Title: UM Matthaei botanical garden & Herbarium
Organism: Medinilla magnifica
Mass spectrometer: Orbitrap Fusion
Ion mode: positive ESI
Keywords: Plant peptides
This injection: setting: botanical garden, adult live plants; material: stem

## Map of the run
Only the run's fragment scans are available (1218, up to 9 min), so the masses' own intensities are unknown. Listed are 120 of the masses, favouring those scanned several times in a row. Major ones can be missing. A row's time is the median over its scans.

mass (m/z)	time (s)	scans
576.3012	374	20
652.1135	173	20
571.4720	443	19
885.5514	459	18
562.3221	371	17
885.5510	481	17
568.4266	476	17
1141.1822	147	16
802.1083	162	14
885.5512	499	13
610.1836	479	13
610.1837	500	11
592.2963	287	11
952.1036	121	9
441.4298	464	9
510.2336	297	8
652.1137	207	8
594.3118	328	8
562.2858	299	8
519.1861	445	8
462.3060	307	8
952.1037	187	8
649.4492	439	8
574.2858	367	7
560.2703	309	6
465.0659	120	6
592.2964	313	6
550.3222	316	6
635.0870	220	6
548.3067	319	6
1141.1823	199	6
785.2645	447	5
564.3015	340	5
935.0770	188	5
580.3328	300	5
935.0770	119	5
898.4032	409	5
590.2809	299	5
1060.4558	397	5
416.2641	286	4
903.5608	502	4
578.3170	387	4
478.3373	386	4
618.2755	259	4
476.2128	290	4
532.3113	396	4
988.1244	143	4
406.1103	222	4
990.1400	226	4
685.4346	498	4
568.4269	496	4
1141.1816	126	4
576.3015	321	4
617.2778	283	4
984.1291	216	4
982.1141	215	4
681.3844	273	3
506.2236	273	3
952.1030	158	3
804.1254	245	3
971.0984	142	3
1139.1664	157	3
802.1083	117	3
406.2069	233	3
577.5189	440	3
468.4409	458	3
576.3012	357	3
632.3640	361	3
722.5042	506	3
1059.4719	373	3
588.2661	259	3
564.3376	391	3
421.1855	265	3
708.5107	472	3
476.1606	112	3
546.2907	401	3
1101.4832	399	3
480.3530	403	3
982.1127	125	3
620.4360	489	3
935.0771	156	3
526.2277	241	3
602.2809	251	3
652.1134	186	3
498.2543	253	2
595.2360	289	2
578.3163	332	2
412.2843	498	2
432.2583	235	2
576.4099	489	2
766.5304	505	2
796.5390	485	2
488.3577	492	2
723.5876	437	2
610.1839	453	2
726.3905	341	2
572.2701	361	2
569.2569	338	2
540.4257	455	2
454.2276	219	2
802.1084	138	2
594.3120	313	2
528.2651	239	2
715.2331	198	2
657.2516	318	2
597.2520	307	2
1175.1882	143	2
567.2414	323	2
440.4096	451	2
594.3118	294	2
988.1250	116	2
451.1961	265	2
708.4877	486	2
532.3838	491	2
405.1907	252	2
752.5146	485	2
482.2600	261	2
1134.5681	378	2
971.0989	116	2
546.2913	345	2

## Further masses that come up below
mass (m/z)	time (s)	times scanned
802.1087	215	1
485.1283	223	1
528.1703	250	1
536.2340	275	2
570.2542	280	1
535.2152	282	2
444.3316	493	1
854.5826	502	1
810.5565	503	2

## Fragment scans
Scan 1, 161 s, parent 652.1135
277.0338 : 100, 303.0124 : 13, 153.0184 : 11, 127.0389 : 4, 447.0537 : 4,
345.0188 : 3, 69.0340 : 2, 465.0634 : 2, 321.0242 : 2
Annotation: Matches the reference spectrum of Corilagin. Formula C27H22O18, ion [M+NH4]+, structure OC1C(OC(=O)c2cc(O)c(O)c(O)c2)OC2COC(=O)c3cc(O)c(O)c(O)c3-c3c(cc(O)c(O)c3O)C(=O)OC1C2O. Regioisomers cannot be ruled out by MS2. (Phenylpropanoids and polyketides > Tannins).
Assigned peaks: 127.0389 C6H7O3+; 277.0338 C13H9O7+; 321.0242 C14H9O9+

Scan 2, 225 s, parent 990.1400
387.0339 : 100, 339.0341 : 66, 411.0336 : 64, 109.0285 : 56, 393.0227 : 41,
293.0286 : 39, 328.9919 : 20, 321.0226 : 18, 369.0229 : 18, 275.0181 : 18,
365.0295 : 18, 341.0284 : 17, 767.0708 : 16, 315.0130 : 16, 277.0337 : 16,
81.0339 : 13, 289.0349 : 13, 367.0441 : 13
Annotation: Tentatively O=C(O)CC(C(=O)OC1C2COC(=O)c3cc(O)c(O)c(O)c3-c3c(cc(O)c(O)c3O)C(=O)OC1C(O)C(OC(=O)c1cc(O)c(O)c(O)c1)O2)C1c2c(cc(O)c(O)c2O)C(=O)OC1C(=O)O or a related isomer (C41H32O28, [M+NH4]+). Class: Tannins.
Structure candidates for C41H32O28 [M+NH4]+, most likely first: 10% O=C(O)CC(C(=O)OC1C2COC(=O)c3cc(O)c(O)c(O)c3-c3c(cc(O)c(O)c3O)C(=O)OC1C(O)C(OC(=O)c1cc(O)c(O)c(O)c1)O2)C1c2c(cc(O)c(O)c2O)C(=O)OC1C(=O)O; 6% O=C(O)CC(C(=O)OC1C2COC(=O)c3cc(O)c(O)c(O)c3-c3c(cc(O)c(O)c3O)C(=O)OC1C(O)C(OC(=O)c1cc(O)c(O)c(O)c1)O2)C1c2c(C(=O)O)cc(O)c(O)c2OC(=O)C1O; 84% none of these
Assigned peaks: 81.0339 C5H5O+; 109.0285 C6H5O2+; 275.0181 C13H7O7+; 277.0337 C13H9O7+; 289.0349 C14H9O7+; 293.0286 C13H9O8+; 339.0341 C14H11O10+; 341.0284 C17H9O8+; 367.0441 C19H11O8+; 387.0339 C18H11O10+; 411.0336 C20H11O10+; 767.0708 C34H23O21+

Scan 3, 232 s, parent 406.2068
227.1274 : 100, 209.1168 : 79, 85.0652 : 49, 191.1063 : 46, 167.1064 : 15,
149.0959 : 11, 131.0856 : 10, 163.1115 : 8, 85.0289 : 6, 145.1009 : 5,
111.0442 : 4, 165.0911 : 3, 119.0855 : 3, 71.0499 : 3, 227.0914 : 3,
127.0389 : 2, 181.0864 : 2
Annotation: C18H28O9, seen as [M+NH4]+. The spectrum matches 12:4+3O fatty acyl hexoside, O=C(O)CC1CCC(=O)C1CC=CCCOC1OC(CO)C(O)C(O)C1O (MSI level 2). Isomers are not excluded.
Assigned peaks: 71.0499 C4H7O+; 85.0289 C4H5O2+; 85.0652 C5H9O+; 111.0442 C6H7O2+; 127.0389 C6H7O3+; 131.0856 C10H11+; 145.1009 C11H13+; 149.0959 C10H13O+; 163.1115 C11H15O+; 165.0911 C10H13O2+; 167.1064 C10H15O2+; 191.1063 C12H15O2+; 209.1168 C12H17O3+; 227.1274 C12H19O4+

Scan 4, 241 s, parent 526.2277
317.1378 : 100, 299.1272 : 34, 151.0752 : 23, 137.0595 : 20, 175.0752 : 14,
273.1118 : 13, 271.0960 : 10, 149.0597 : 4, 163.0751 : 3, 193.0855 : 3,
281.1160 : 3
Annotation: Tentatively 4,7'-Epoxy-3'-methoxy-4',5,9,9'-lignanetetrol 9'-glucoside, COc1cc(C2Oc3c(O)cc(CCCO)cc3C2COC2OC(CO)C(O)C(O)C2O)ccc1O or a related isomer (C25H32O11, [M+NH4]+). Class: 2-arylbenzofuran flavonoids.
Structure candidates for C25H32O11 [M+NH4]+, most likely first: 28% 4,7'-Epoxy-3'-methoxy-4',5,9,9'-lignanetetrol 9'-glucoside, COc1cc(C2Oc3c(O)cc(CCCO)cc3C2COC2OC(CO)C(O)C(O)C2O)ccc1O; 4% Massonianoside D, COc1cc(C2Oc3c(O)cc(CCCO)cc3C2CO)ccc1OC1OC(CO)C(O)C(O)C1O; 68% none of these
Assigned peaks: 137.0595 C8H9O2+; 149.0597 C9H9O2+; 151.0752 C9H11O2+; 175.0752 C11H11O2+; 271.0960 C16H15O4+; 273.1118 C16H17O4+; 299.1272 C18H19O4+; 317.1378 C18H21O5+

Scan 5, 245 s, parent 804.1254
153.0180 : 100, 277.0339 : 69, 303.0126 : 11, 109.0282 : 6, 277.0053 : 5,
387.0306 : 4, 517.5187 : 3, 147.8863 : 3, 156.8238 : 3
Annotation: Tentatively O=C(OC1OC2COC(=O)c3cc(O)c(O)c(O)c3-c3c(cc(O)c(O)c3O)C(=O)OC(C2O)C1OC(=O)c1cc(O)c(O)c(O)c1)c1cc(O)c(O)c(O)c1 or a related isomer (C34H26O22, [M+NH4]+). Class: Tannins.
Assigned peaks: 109.0282 C6H5O2+; 153.0180 C7H5O4+; 277.0339 C13H9O7+

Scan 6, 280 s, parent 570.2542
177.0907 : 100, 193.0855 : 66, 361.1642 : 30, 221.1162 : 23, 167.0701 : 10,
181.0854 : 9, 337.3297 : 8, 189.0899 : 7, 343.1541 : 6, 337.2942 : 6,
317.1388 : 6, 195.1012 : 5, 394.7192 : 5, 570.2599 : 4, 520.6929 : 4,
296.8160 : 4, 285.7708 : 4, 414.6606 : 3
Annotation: Tentatively COc1cc(C2Oc3c(OC)cc(CCCO)cc3C2COC2OC(CO)C(O)C(O)C2O)cc(OC)c1O or a related isomer (C27H36O12, [M+NH4]+). Class: 2-arylbenzofuran flavonoids.
Structure candidates for C27H36O12 [M+NH4]+, most likely first: 25% COc1cc(C2Oc3c(OC)cc(CCCO)cc3C2COC2OC(CO)C(O)C(O)C2O)cc(OC)c1O; 75% none of these
Assigned peaks: 167.0701 C9H11O3+; 177.0907 C11H13O2+; 181.0854 C10H13O3+; 193.0855 C11H13O3+; 195.1012 C11H15O3+; 317.1388 C18H21O5+; 343.1541 C20H23O5+; 361.1642 C20H25O6+; 570.2599 precursor

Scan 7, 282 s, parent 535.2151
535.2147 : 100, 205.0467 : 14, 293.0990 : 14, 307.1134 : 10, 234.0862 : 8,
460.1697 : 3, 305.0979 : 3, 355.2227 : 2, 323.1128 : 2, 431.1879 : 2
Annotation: [M+Na]+ of C25H36O11, probably COc1cc(C(O)C(CO)Oc2c(OC)cc(CCCO)cc2OC)cc(OC)c1OC(CO)CO.
Structure candidates for C25H36O11 [M+Na]+, most likely first: 71% COc1cc(C(O)C(CO)Oc2c(OC)cc(CCCO)cc2OC)cc(OC)c1OC(CO)CO; 29% none of these
Assigned peaks: 205.0467 C9H10NaO4+; 234.0862 C11H15NaO4+•; 293.0990 C13H18NaO6+; 323.1128 C16H19O7+; 431.1879 C18H32NaO10+; 460.1697 C22H29NaO9+•; 535.2147 precursor

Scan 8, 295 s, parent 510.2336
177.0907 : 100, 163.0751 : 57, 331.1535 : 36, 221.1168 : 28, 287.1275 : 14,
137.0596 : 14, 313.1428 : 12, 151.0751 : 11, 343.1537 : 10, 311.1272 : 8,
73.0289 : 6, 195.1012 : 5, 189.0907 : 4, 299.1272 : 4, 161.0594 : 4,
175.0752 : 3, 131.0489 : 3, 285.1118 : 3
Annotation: Tentatively COc1cc(C2Oc3c(OC)cc(CCCO)cc3C2COC2OCC(O)C(O)C2O)ccc1O or a related isomer (C25H32O10, [M+NH4]+). Class: 2-arylbenzofuran flavonoids.
Structure candidates for C25H32O10 [M+NH4]+, most likely first: 37% COc1cc(C2Oc3c(OC)cc(CCCO)cc3C2COC2OCC(O)C(O)C2O)ccc1O; 3% COc1cc(C2Oc3c(OC)cc(CCCO)cc3C2COC2OC(CO)C(O)C2O)ccc1O; 3% COc1cc(C2Oc3c(OC)cc(CCCOC4OCC(O)C(O)C4O)cc3C2CO)ccc1O (in silico); 57% none of these
Assigned peaks: 73.0289 C3H5O2+; 137.0596 C8H9O2+; 151.0751 C9H11O2+; 163.0751 C10H11O2+; 177.0907 C11H13O2+; 189.0907 C12H13O2+; 195.1012 C11H15O3+; 221.1168 C13H17O3+; 287.1275 C17H19O4+; 299.1272 C18H19O4+; 313.1428 C19H21O4+; 331.1535 C19H23O5+; 343.1537 C20H23O5+

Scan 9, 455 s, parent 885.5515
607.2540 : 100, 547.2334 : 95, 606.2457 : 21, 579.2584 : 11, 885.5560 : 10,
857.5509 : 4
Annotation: Tentatively Pheophytin-b, C=Cc1c(C)c2cc3nc(c4c5[nH]c(cc6nc(cc1[nH]2)C(C=O)=C6CC)c(C)c5C(=O)C4C(=O)OC)C(CCC(=O)OCC=C(C)CCCC(C)CCCC(C)CCCC(C)C)C3C or a related isomer (C55H72N4O6, [M+H]+). Class: Tetrapyrroles and derivatives.
Assigned peaks: 547.2334 C33H31N4O4+; 579.2584 C34H35N4O5+; 606.2457 C35H34N4O6+•; 607.2540 C35H35N4O6+; 885.5560 precursor

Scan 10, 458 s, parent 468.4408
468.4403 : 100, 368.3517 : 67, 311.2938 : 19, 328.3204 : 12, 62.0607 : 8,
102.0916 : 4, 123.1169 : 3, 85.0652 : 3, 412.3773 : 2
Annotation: [M+H]+ of C29H57NO3; probably CCCCCCCCCCCCCCCCCC(=O)OCCN1C(C)(C)CC(O)CC1(C)C or a near isomer. Class: Fatty Acyls.
Assigned peaks: 62.0607 C2H8NO+; 85.0652 C5H9O+; 102.0916 C5H12NO+; 123.1169 C9H15+; 311.2938 C20H39O2+; 328.3204 C20H42NO2+; 368.3517 C23H46NO2+; 468.4403 precursor

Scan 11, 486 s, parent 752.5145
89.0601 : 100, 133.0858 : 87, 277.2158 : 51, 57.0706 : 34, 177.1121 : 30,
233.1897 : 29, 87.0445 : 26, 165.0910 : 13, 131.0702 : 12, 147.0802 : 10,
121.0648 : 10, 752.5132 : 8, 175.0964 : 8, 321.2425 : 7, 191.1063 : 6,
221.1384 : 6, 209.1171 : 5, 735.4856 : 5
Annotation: [M+NH4]+ of C38H70O13, probably CC(C)(C)CC(C)(C)c1ccc(OCCOCCOCCOCCOCCOCCOCCOCCOCCOCCOCCOCCO)cc1.
Structure candidates for C38H70O13 [M+NH4]+, most likely first: 74% CC(C)(C)CC(C)(C)c1ccc(OCCOCCOCCOCCOCCOCCOCCOCCOCCOCCOCCOCCO)cc1; 4% CCCCCCCCc1ccc(OCCOCCOCCOCCOCCOCCOCCOCCOCCOCCOCCOCCO)cc1; 22% none of these
Assigned peaks: 57.0706 C4H9+ (*C(C)(C)C); 87.0445 C4H7O2+; 89.0601 C4H9O2+ (*CCOCCO); 121.0648 C8H9O+; 131.0702 C6H11O3+; 133.0858 C6H13O3+ (*CCOCCOCCO); 147.0802 C10H11O+; 165.0910 C10H13O2+; 175.0964 C8H15O4+; 177.1121 C8H17O4+ (*CCOCCOCCOCCO); 191.1063 C12H15O2+; 209.1171 C12H17O3+; 221.1384 C10H21O5+ (*CCOCCOCCOCCOCCO); 233.1897 C16H25O+ (*CCOc1ccc(C(C)(C)CC(C)(C)C)cc1); 277.2158 C18H29O2+ (*CCOCCOc1ccc(C(C)(C)CC(C)(C)C)cc1); 321.2425 C20H33O3+ (*CCOCCOCCOc1ccc(C(C)(C)CC(C)(C)C)cc1); 752.5132 precursor

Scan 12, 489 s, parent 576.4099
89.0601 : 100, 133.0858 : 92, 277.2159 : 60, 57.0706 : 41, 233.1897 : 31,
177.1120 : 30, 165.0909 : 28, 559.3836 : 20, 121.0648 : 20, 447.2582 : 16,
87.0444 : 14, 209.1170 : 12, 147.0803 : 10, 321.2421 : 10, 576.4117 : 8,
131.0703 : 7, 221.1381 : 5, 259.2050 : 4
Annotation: Tentatively Anapoe-X-114, CC(C)(C)CC(C)(C)c1ccc(OCCOCCOCCOCCOCCOCCOCCOCCO)cc1 (C30H54O9, [M+NH4]+).
Structure candidates for C30H54O9 [M+NH4]+, most likely first: 54% Anapoe-X-114, CC(C)(C)CC(C)(C)c1ccc(OCCOCCOCCOCCOCCOCCOCCOCCO)cc1; 11% CCCCCCCCc1ccc(OCCOCCOCCOCCOCCOCCOCCOCCO)cc1; 35% none of these
Assigned peaks: 57.0706 C4H9+; 87.0444 C4H7O2+; 89.0601 C4H9O2+; 121.0648 C8H9O+; 131.0703 C6H11O3+; 133.0858 C6H13O3+; 147.0803 C10H11O+; 165.0909 C10H13O2+; 177.1120 C8H17O4+; 209.1170 C12H17O3+; 221.1381 C10H21O5+; 233.1897 C16H25O+; 259.2050 C18H27O+; 277.2159 C18H29O2+; 447.2582 C22H39O9+; 559.3836 C30H55O9+ loss of NH3; 576.4117 precursor

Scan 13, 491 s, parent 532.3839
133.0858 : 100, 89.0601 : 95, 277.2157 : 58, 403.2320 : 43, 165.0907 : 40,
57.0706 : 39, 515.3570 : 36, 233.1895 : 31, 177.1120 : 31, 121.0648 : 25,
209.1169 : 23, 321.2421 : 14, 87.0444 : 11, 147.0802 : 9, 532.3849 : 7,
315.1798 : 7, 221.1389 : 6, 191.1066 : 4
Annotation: [M+NH4]+ of C28H50O8, probably CC(C)(C)CC(C)(C)c1ccc(OCCOCCOCCOCCOCCOCCOCCO)cc1. Class: Benzene and substituted derivatives.
Structure candidates for C28H50O8 [M+NH4]+, most likely first: 79% CC(C)(C)CC(C)(C)c1ccc(OCCOCCOCCOCCOCCOCCOCCO)cc1; 21% none of these
Assigned peaks: 57.0706 C4H9+ (*C(C)(C)C); 87.0444 C4H7O2+; 121.0648 C8H9O+; 147.0802 C10H11O+; 165.0907 C10H13O2+; 191.1066 C12H15O2+; 209.1169 C12H17O3+; 233.1895 C16H25O+ (*CCOc1ccc(C(C)(C)CC(C)(C)C)cc1); 277.2157 C18H29O2+ (*CCOCCOc1ccc(C(C)(C)CC(C)(C)C)cc1); 315.1798 C16H27O6+; 403.2320 C20H35O8+ (*c1ccc(OCCOCCOCCOCCOCCOCCOCCO)cc1); 515.3570 C28H51O8+ loss of NH3; 532.3849 precursor

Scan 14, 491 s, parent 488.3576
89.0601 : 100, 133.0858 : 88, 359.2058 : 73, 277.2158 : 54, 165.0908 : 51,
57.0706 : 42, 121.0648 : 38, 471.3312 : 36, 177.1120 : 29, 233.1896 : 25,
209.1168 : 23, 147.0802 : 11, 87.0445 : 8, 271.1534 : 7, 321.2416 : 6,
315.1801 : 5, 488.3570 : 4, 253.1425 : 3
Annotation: [M+NH4]+ of C26H46O7, probably CC(C)(C)CC(C)(C)c1ccc(OCCOCCOCCOCCOCCOCCO)cc1. Class: Benzene and substituted derivatives.
Structure candidates for C26H46O7 [M+NH4]+, most likely first: 78% CC(C)(C)CC(C)(C)c1ccc(OCCOCCOCCOCCOCCOCCO)cc1; 22% none of these
Assigned peaks: 57.0706 C4H9+ (*C(C)(C)C); 87.0445 C4H7O2+; 121.0648 C8H9O+; 147.0802 C10H11O+; 165.0908 C10H13O2+; 209.1168 C12H17O3+; 233.1896 C16H25O+ (*CCOc1ccc(C(C)(C)CC(C)(C)C)cc1); 271.1534 C14H23O5+; 315.1801 C16H27O6+; 359.2058 C18H31O7+ (*c1ccc(OCCOCCOCCOCCOCCOCCO)cc1); 471.3312 C26H47O7+ loss of NH3; 488.3570 precursor

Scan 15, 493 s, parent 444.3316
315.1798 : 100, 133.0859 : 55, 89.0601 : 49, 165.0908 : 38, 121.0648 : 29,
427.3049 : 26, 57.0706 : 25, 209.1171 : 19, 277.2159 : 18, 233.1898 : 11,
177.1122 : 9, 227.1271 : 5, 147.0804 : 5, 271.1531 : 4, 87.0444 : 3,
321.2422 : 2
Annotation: [M+NH4]+ of C24H42O6, probably CC(C)(C)CC(C)(C)c1ccc(OCCOCCOCCOCCOCCO)cc1. Class: Benzene and substituted derivatives.
Structure candidates for C24H42O6 [M+NH4]+, most likely first: 77% CC(C)(C)CC(C)(C)c1ccc(OCCOCCOCCOCCOCCO)cc1; 23% none of these
Assigned peaks: 57.0706 C4H9+ (*C(C)(C)C); 121.0648 C8H9O+; 147.0804 C10H11O+; 165.0908 C10H13O2+; 209.1171 C12H17O3+; 227.1271 C12H19O4+; 233.1898 C16H25O+ (*CCOc1ccc(C(C)(C)CC(C)(C)C)cc1); 271.1531 C14H23O5+; 315.1798 C16H27O6+ (*c1ccc(OCCOCCOCCOCCOCCO)cc1); 427.3049 C24H43O6+ loss of NH3

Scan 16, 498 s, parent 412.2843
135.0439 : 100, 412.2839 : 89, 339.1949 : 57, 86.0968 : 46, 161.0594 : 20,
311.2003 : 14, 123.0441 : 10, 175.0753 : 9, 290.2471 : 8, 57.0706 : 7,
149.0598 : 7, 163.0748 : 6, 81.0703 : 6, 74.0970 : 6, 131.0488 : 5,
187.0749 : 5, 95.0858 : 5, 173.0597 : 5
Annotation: Putatively Brachystamide b (C26H37NO3, [M+H]+): CC(C)CNC(=O)C=CC=CCCCCCCCCC=Cc1ccc2c(c1)OCO2 Chain, branch and double-bond positions are not determined.
Assigned peaks: 57.0706 C4H9+; 74.0970 C4H12N+; 81.0703 C6H9+; 86.0968 C5H12N+; 95.0858 C7H11+; 123.0441 C7H7O2+; 131.0488 C9H7O+; 135.0439 C8H7O2+; 149.0598 C9H9O2+; 161.0594 C10H9O2+; 163.0748 C10H11O2+; 173.0597 C11H9O2+; 175.0753 C11H11O2+; 187.0749 C12H11O2+; 290.2471 C19H32NO+; 311.2003 C21H27O2+; 339.1949 C22H27O3+ loss of C4H11N; 412.2839 precursor

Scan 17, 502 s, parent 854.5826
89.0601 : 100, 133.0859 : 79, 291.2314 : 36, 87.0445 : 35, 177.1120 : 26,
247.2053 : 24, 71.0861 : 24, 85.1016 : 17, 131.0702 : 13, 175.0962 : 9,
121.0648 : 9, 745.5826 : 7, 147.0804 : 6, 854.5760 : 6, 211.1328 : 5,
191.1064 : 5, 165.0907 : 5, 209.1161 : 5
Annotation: Tentatively CCCCCCCCCc1ccc(OCCOCCOCCOCCOCCOCCOCCOCCOCCOCCOCCOCCOCCOCCO)cc1 or a related isomer (C43H80O15, [M+NH4]+).
Structure candidates for C43H80O15 [M+NH4]+, most likely first: 33% CCCCCCCCCc1ccc(OCCOCCOCCOCCOCCOCCOCCOCCOCCOCCOCCOCCOCCOCCO)cc1; 6% CCC(C)CCC(CC)c1ccc(OCCOCCOCCOCCOCCOCCOCCOCCOCCOCCOCCOCCOCCOCCO)cc1; 4% CCCCCCC(C)(C)c1ccc(OCCOCCOCCOCCOCCOCCOCCOCCOCCOCCOCCOCCOCCOCCO)cc1; 57% none of these
Assigned peaks: 71.0861 C5H11+; 85.1016 C6H13+; 87.0445 C4H7O2+; 89.0601 C4H9O2+; 121.0648 C8H9O+; 131.0702 C6H11O3+; 133.0859 C6H13O3+; 147.0804 C10H11O+; 165.0907 C10H13O2+; 175.0962 C8H15O4+; 177.1120 C8H17O4+; 191.1064 C12H15O2+; 211.1328 C12H19O3+; 247.2053 C17H27O+; 291.2314 C19H31O2+; 745.5826 C42H81O10+; 854.5760 precursor

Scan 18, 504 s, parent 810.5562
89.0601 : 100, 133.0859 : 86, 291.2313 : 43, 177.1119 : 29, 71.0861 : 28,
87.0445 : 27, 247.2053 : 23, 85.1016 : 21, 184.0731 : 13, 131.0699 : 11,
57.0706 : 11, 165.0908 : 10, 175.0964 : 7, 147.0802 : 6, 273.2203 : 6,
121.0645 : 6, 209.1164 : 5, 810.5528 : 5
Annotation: Tentatively CCCCCCCCCc1ccc(OCCOCCOCCOCCOCCOCCOCCOCCOCCOCCOCCOCCOCCO)cc1 or a related isomer (C41H76O14, [M+NH4]+).
Structure candidates for C41H76O14 [M+NH4]+, most likely first: 23% CCCCCCCCCc1ccc(OCCOCCOCCOCCOCCOCCOCCOCCOCCOCCOCCOCCOCCO)cc1; 5% CCCCCCC(C)(C)c1ccc(OCCOCCOCCOCCOCCOCCOCCOCCOCCOCCOCCOCCOCCO)cc1; 5% CCC(C)CCC(CC)c1ccc(OCCOCCOCCOCCOCCOCCOCCOCCOCCOCCOCCOCCOCCO)cc1; 3% CCCCCC(C)(CC)c1ccc(OCCOCCOCCOCCOCCOCCOCCOCCOCCOCCOCCOCCOCCO)cc1; 64% none of these
Assigned peaks: 57.0706 C4H9+; 71.0861 C5H11+; 85.1016 C6H13+; 87.0445 C4H7O2+; 89.0601 C4H9O2+; 121.0645 C8H9O+; 131.0699 C6H11O3+; 133.0859 C6H13O3+; 147.0802 C10H11O+; 165.0908 C10H13O2+; 175.0964 C8H15O4+; 177.1119 C8H17O4+; 209.1164 C12H17O3+; 247.2053 C17H27O+; 273.2203 C19H29O+; 291.2313 C19H31O2+; 810.5528 precursor

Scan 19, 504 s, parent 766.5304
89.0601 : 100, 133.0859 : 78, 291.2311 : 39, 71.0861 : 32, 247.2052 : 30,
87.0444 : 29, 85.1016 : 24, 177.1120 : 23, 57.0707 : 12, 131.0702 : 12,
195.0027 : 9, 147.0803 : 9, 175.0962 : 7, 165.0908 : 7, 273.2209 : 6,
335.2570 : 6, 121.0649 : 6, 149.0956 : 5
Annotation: Tentatively CCCCCCCCCc1ccc(OCCOCCOCCOCCOCCOCCOCCOCCOCCOCCOCCOCCO)cc1 or a related isomer (C39H72O13, [M+NH4]+).
Structure candidates for C39H72O13 [M+NH4]+, most likely first: 33% CCCCCCCCCc1ccc(OCCOCCOCCOCCOCCOCCOCCOCCOCCOCCOCCOCCO)cc1; 4% CCCCCCC(C)(C)c1ccc(OCCOCCOCCOCCOCCOCCOCCOCCOCCOCCOCCOCCO)cc1; 63% none of these
Assigned peaks: 57.0707 C4H9+; 71.0861 C5H11+; 85.1016 C6H13+; 87.0444 C4H7O2+; 89.0601 C4H9O2+; 121.0649 C8H9O+; 131.0702 C6H11O3+; 133.0859 C6H13O3+; 147.0803 C10H11O+; 149.0956 C10H13O+; 165.0908 C10H13O2+; 175.0962 C8H15O4+; 177.1120 C8H17O4+; 247.2052 C17H27O+; 273.2209 C19H29O+; 291.2311 C19H31O2+; 335.2570 C21H35O3+

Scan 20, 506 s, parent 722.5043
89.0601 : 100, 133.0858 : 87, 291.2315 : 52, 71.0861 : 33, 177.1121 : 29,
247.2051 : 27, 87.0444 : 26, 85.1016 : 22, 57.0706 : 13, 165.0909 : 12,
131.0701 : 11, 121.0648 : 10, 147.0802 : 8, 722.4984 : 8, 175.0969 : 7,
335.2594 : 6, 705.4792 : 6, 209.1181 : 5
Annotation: Tentatively CCCCCCCCCc1ccc(OCCOCCOCCOCCOCCOCCOCCOCCOCCOCCOCCO)cc1 or a related isomer (C37H68O12, [M+NH4]+).
Structure candidates for C37H68O12 [M+NH4]+, most likely first: 37% CCCCCCCCCc1ccc(OCCOCCOCCOCCOCCOCCOCCOCCOCCOCCOCCO)cc1; 11% CCCCCCC(C)(C)c1ccc(OCCOCCOCCOCCOCCOCCOCCOCCOCCOCCOCCO)cc1; 6% CCC(C)CCC(CC)c1ccc(OCCOCCOCCOCCOCCOCCOCCOCCOCCOCCOCCO)cc1; 46% none of these
Assigned peaks: 57.0706 C4H9+; 71.0861 C5H11+; 85.1016 C6H13+; 87.0444 C4H7O2+; 89.0601 C4H9O2+; 121.0648 C8H9O+; 131.0701 C6H11O3+; 133.0858 C6H13O3+; 147.0802 C10H11O+; 165.0909 C10H13O2+; 175.0969 C8H15O4+; 177.1121 C8H17O4+; 209.1181 C12H17O3+; 247.2051 C17H27O+; 291.2315 C19H31O2+; 335.2594 C21H35O3+; 705.4792 C37H69O12+ loss of NH3; 722.4984 precursor

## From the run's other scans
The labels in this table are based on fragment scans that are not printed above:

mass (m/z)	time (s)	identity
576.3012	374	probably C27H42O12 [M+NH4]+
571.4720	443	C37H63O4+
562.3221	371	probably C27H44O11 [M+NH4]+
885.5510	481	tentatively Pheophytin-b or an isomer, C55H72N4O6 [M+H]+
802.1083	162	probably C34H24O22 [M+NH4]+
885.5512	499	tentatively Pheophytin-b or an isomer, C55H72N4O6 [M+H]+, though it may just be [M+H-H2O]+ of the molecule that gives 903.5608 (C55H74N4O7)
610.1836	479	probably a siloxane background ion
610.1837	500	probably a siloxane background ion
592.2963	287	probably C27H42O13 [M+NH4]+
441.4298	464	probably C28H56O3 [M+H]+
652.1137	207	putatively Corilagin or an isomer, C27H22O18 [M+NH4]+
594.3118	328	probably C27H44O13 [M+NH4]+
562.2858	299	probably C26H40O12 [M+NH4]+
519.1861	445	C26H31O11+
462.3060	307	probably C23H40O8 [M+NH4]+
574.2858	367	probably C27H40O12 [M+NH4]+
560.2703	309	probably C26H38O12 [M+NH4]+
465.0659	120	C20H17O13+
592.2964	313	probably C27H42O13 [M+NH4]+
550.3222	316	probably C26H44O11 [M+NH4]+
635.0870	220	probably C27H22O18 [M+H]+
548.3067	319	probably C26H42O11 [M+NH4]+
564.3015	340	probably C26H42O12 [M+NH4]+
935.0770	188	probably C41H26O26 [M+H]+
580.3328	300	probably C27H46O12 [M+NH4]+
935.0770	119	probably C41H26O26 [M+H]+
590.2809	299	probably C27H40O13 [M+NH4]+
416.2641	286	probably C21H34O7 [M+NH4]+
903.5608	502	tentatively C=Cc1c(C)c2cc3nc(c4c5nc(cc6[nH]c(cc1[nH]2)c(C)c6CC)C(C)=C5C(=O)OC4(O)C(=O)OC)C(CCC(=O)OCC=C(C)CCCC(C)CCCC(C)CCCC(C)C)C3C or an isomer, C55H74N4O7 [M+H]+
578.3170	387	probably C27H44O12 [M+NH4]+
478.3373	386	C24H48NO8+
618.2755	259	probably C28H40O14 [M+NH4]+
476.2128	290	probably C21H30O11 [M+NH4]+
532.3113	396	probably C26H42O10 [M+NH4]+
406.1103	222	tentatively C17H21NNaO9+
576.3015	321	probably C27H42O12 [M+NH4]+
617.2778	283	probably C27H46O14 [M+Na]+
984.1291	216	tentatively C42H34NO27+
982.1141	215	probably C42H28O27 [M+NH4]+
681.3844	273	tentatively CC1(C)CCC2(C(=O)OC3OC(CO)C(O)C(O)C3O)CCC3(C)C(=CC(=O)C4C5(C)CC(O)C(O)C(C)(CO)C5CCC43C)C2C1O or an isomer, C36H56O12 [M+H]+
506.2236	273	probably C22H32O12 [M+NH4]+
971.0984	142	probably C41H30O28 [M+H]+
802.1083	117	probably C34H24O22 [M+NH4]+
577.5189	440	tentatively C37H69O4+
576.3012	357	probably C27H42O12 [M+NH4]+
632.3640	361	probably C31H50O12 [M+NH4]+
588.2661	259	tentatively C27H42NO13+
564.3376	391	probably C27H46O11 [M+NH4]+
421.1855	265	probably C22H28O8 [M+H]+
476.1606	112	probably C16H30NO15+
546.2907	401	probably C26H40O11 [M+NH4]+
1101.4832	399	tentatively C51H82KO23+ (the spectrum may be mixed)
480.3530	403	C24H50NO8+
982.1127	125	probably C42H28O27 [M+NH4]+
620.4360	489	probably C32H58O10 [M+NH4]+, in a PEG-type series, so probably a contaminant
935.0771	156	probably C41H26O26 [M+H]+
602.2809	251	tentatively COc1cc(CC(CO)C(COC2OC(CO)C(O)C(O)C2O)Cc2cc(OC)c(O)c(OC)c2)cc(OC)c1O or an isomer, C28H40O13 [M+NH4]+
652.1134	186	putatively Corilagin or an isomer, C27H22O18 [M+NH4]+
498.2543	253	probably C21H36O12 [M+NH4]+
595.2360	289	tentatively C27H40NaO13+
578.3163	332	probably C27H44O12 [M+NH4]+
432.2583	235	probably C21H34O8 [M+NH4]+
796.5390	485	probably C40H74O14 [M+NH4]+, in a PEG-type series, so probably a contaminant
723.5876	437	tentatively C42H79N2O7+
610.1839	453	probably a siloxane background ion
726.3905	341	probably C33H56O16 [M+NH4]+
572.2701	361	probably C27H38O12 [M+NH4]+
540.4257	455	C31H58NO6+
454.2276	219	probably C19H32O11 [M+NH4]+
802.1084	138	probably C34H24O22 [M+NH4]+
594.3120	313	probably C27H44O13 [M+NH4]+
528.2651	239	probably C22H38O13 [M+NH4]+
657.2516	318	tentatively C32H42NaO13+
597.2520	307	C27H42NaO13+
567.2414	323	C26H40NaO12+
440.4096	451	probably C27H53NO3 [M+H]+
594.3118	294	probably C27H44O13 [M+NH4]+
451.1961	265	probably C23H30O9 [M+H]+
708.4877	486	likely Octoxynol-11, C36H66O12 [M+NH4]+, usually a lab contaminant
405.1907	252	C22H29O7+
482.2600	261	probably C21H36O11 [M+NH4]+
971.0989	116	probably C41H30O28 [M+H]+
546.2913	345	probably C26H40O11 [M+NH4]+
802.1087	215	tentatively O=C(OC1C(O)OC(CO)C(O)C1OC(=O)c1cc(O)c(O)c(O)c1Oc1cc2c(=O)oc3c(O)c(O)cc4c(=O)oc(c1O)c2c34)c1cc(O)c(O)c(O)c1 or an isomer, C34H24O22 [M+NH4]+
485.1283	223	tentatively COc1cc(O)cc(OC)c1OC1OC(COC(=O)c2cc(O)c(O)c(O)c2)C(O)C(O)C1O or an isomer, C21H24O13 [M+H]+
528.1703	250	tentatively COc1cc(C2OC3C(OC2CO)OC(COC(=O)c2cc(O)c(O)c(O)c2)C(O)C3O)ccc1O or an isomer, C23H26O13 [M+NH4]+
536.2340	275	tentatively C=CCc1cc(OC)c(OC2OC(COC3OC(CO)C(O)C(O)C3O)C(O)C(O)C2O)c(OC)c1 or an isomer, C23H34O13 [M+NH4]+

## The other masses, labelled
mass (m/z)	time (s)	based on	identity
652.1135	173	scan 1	putatively Corilagin or an isomer, C27H22O18 [M+NH4]+
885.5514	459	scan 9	tentatively Pheophytin-b or an isomer, C55H72N4O6 [M+H]+
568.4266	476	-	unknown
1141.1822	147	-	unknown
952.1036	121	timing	probably [M+NH4]+ of the molecule that gives 935.0770 (C41H26O26)
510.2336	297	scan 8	tentatively COc1cc(C2Oc3c(OC)cc(CCCO)cc3C2COC2OCC(O)C(O)C2O)ccc1O or an isomer, C25H32O10 [M+NH4]+
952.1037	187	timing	probably [M+NH4]+ of the molecule that gives 935.0770 (C41H26O26)
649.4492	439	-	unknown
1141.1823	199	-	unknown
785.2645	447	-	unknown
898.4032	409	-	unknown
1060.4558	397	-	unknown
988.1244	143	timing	probably [M+NH4]+ of the molecule that gives 971.0984 (C41H30O28)
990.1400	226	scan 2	tentatively O=C(O)CC(C(=O)OC1C2COC(=O)c3cc(O)c(O)c(O)c3-c3c(cc(O)c(O)c3O)C(=O)OC1C(O)C(OC(=O)c1cc(O)c(O)c(O)c1)O2)C1c2c(cc(O)c(O)c2O)C(=O)OC1C(=O)O or an isomer, C41H32O28 [M+NH4]+
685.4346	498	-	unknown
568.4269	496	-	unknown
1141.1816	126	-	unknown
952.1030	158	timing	probably [M+NH4]+ of the molecule that gives 935.0771 (C41H26O26)
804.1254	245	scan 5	tentatively O=C(OC1OC2COC(=O)c3cc(O)c(O)c(O)c3-c3c(cc(O)c(O)c3O)C(=O)OC(C2O)C1OC(=O)c1cc(O)c(O)c(O)c1)c1cc(O)c(O)c(O)c1 or an isomer, C34H26O22 [M+NH4]+
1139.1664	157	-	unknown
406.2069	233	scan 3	putatively 12:4+3O fatty acyl hexoside or an isomer, C18H28O9 [M+NH4]+
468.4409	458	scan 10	likely CCCCCCCCCCCCCCCCCC(=O)OCCN1C(C)(C)CC(O)CC1(C)C or an isomer, C29H57NO3 [M+H]+, usually a lab contaminant
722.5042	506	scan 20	tentatively CCCCCCCCCc1ccc(OCCOCCOCCOCCOCCOCCOCCOCCOCCOCCOCCO)cc1 or an isomer, C37H68O12 [M+NH4]+, usually a lab contaminant
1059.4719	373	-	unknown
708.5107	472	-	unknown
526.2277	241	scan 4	tentatively 4,7'-Epoxy-3'-methoxy-4',5,9,9'-lignanetetrol 9'-glucoside or an isomer, C25H32O11 [M+NH4]+
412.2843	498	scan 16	putatively Brachystamide b or an isomer, C26H37NO3 [M+H]+
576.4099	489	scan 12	tentatively Anapoe-X-114, C30H54O9 [M+NH4]+, usually a lab contaminant
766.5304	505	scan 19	tentatively CCCCCCCCCc1ccc(OCCOCCOCCOCCOCCOCCOCCOCCOCCOCCOCCOCCO)cc1 or an isomer, C39H72O13 [M+NH4]+, usually a lab contaminant
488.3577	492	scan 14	likely CC(C)(C)CC(C)(C)c1ccc(OCCOCCOCCOCCOCCOCCO)cc1, C26H46O7 [M+NH4]+, usually a lab contaminant
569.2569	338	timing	probably [M+Na]+ of the molecule that gives 564.3015 (C26H42O12)
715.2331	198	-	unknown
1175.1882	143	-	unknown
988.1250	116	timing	probably [M+NH4]+ of the molecule that gives 971.0989 (C41H30O28)
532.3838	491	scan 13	likely CC(C)(C)CC(C)(C)c1ccc(OCCOCCOCCOCCOCCOCCOCCO)cc1, C28H50O8 [M+NH4]+, usually a lab contaminant
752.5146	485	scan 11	likely CC(C)(C)CC(C)(C)c1ccc(OCCOCCOCCOCCOCCOCCOCCOCCOCCOCCOCCOCCO)cc1, C38H70O13 [M+NH4]+, usually a lab contaminant
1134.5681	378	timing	probably [2M+NH4]+ of the molecule that gives 576.3012 (C27H42O12)
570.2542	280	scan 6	tentatively COc1cc(C2Oc3c(OC)cc(CCCO)cc3C2COC2OC(CO)C(O)C(O)C2O)cc(OC)c1O or an isomer, C27H36O12 [M+NH4]+
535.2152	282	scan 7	likely COc1cc(C(O)C(CO)Oc2c(OC)cc(CCCO)cc2OC)cc(OC)c1OC(CO)CO, C25H36O11 [M+Na]+
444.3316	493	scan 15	likely CC(C)(C)CC(C)(C)c1ccc(OCCOCCOCCOCCOCCO)cc1, C24H42O6 [M+NH4]+, usually a lab contaminant
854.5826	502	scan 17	tentatively CCCCCCCCCc1ccc(OCCOCCOCCOCCOCCOCCOCCOCCOCCOCCOCCOCCOCCOCCO)cc1 or an isomer, C43H80O15 [M+NH4]+, usually a lab contaminant
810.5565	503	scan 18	tentatively CCCCCCCCCc1ccc(OCCOCCOCCOCCOCCOCCOCCOCCOCCOCCOCCOCCOCCO)cc1 or an isomer, C41H76O14 [M+NH4]+, usually a lab contaminant

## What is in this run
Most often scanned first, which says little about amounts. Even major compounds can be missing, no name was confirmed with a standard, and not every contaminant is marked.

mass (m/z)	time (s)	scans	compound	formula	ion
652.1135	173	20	putatively Corilagin or an isomer	C27H22O18	[M+NH4]+
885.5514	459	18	tentatively Pheophytin-b or an isomer	C55H72N4O6	[M+H]+
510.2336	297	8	tentatively COc1cc(C2Oc3c(OC)cc(CCCO)cc3C2COC2OCC(O)C(O)C2O)ccc1O or an isomer	C25H32O10	[M+NH4]+
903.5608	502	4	tentatively C=Cc1c(C)c2cc3nc(c4c5nc(cc6[nH]c(cc1[nH]2)c(C)c6CC)C(C)=C5C(=O)OC4(O)C(=O)OC)C(CCC(=O)OCC=C(C)CCCC(C)CCCC(C)CCCC(C)C)C3C or an isomer	C55H74N4O7	[M+H]+
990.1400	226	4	tentatively O=C(O)CC(C(=O)OC1C2COC(=O)c3cc(O)c(O)c(O)c3-c3c(cc(O)c(O)c3O)C(=O)OC1C(O)C(OC(=O)c1cc(O)c(O)c(O)c1)O2)C1c2c(cc(O)c(O)c2O)C(=O)OC1C(=O)O or an isomer	C41H32O28	[M+NH4]+
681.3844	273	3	tentatively CC1(C)CCC2(C(=O)OC3OC(CO)C(O)C(O)C3O)CCC3(C)C(=CC(=O)C4C5(C)CC(O)C(O)C(C)(CO)C5CCC43C)C2C1O or an isomer	C36H56O12	[M+H]+
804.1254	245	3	tentatively O=C(OC1OC2COC(=O)c3cc(O)c(O)c(O)c3-c3c(cc(O)c(O)c3O)C(=O)OC(C2O)C1OC(=O)c1cc(O)c(O)c(O)c1)c1cc(O)c(O)c(O)c1 or an isomer	C34H26O22	[M+NH4]+
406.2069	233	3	putatively 12:4+3O fatty acyl hexoside or an isomer	C18H28O9	[M+NH4]+
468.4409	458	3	likely CCCCCCCCCCCCCCCCCC(=O)OCCN1C(C)(C)CC(O)CC1(C)C or an isomer, usually a lab contaminant	C29H57NO3	[M+H]+
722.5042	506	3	tentatively CCCCCCCCCc1ccc(OCCOCCOCCOCCOCCOCCOCCOCCOCCOCCOCCO)cc1 or an isomer, usually a lab contaminant	C37H68O12	[M+NH4]+
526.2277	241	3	tentatively 4,7'-Epoxy-3'-methoxy-4',5,9,9'-lignanetetrol 9'-glucoside or an isomer	C25H32O11	[M+NH4]+
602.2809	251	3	tentatively COc1cc(CC(CO)C(COC2OC(CO)C(O)C(O)C2O)Cc2cc(OC)c(O)c(OC)c2)cc(OC)c1O or an isomer	C28H40O13	[M+NH4]+
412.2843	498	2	putatively Brachystamide b or an isomer	C26H37NO3	[M+H]+
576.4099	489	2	tentatively Anapoe-X-114, usually a lab contaminant	C30H54O9	[M+NH4]+
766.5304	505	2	tentatively CCCCCCCCCc1ccc(OCCOCCOCCOCCOCCOCCOCCOCCOCCOCCOCCOCCO)cc1 or an isomer, usually a lab contaminant	C39H72O13	[M+NH4]+
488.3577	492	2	likely CC(C)(C)CC(C)(C)c1ccc(OCCOCCOCCOCCOCCOCCO)cc1, usually a lab contaminant	C26H46O7	[M+NH4]+
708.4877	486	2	likely Octoxynol-11, usually a lab contaminant	C36H66O12	[M+NH4]+
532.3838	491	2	likely CC(C)(C)CC(C)(C)c1ccc(OCCOCCOCCOCCOCCOCCOCCO)cc1, usually a lab contaminant	C28H50O8	[M+NH4]+
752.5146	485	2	likely CC(C)(C)CC(C)(C)c1ccc(OCCOCCOCCOCCOCCOCCOCCOCCOCCOCCOCCOCCO)cc1, usually a lab contaminant	C38H70O13	[M+NH4]+
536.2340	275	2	tentatively C=CCc1cc(OC)c(OC2OC(COC3OC(CO)C(O)C(O)C3O)C(O)C(O)C2O)c(OC)c1 or an isomer	C23H34O13	[M+NH4]+
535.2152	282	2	likely COc1cc(C(O)C(CO)Oc2c(OC)cc(CCCO)cc2OC)cc(OC)c1OC(CO)CO	C25H36O11	[M+Na]+
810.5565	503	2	tentatively CCCCCCCCCc1ccc(OCCOCCOCCOCCOCCOCCOCCOCCOCCOCCOCCOCCOCCO)cc1 or an isomer, usually a lab contaminant	C41H76O14	[M+NH4]+
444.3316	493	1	likely CC(C)(C)CC(C)(C)c1ccc(OCCOCCOCCOCCOCCO)cc1, usually a lab contaminant	C24H42O6	[M+NH4]+
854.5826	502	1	tentatively CCCCCCCCCc1ccc(OCCOCCOCCOCCOCCOCCOCCOCCOCCOCCOCCOCCOCCOCCO)cc1 or an isomer, usually a lab contaminant	C43H80O15	[M+NH4]+
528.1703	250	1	tentatively COc1cc(C2OC3C(OC2CO)OC(COC(=O)c2cc(O)c(O)c(O)c2)C(O)C3O)ccc1O or an isomer	C23H26O13	[M+NH4]+
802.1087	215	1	tentatively O=C(OC1C(O)OC(CO)C(O)C1OC(=O)c1cc(O)c(O)c(O)c1Oc1cc2c(=O)oc3c(O)c(O)cc4c(=O)oc(c1O)c2c34)c1cc(O)c(O)c(O)c1 or an isomer	C34H24O22	[M+NH4]+
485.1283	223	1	tentatively COc1cc(O)cc(OC)c1OC1OC(COC(=O)c2cc(O)c(O)c(O)c2)C(O)C(O)C1O or an isomer	C21H24O13	[M+H]+
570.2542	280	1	tentatively COc1cc(C2Oc3c(OC)cc(CCCO)cc3C2COC2OC(CO)C(O)C(O)C2O)cc(OC)c1O or an isomer	C27H36O12	[M+NH4]+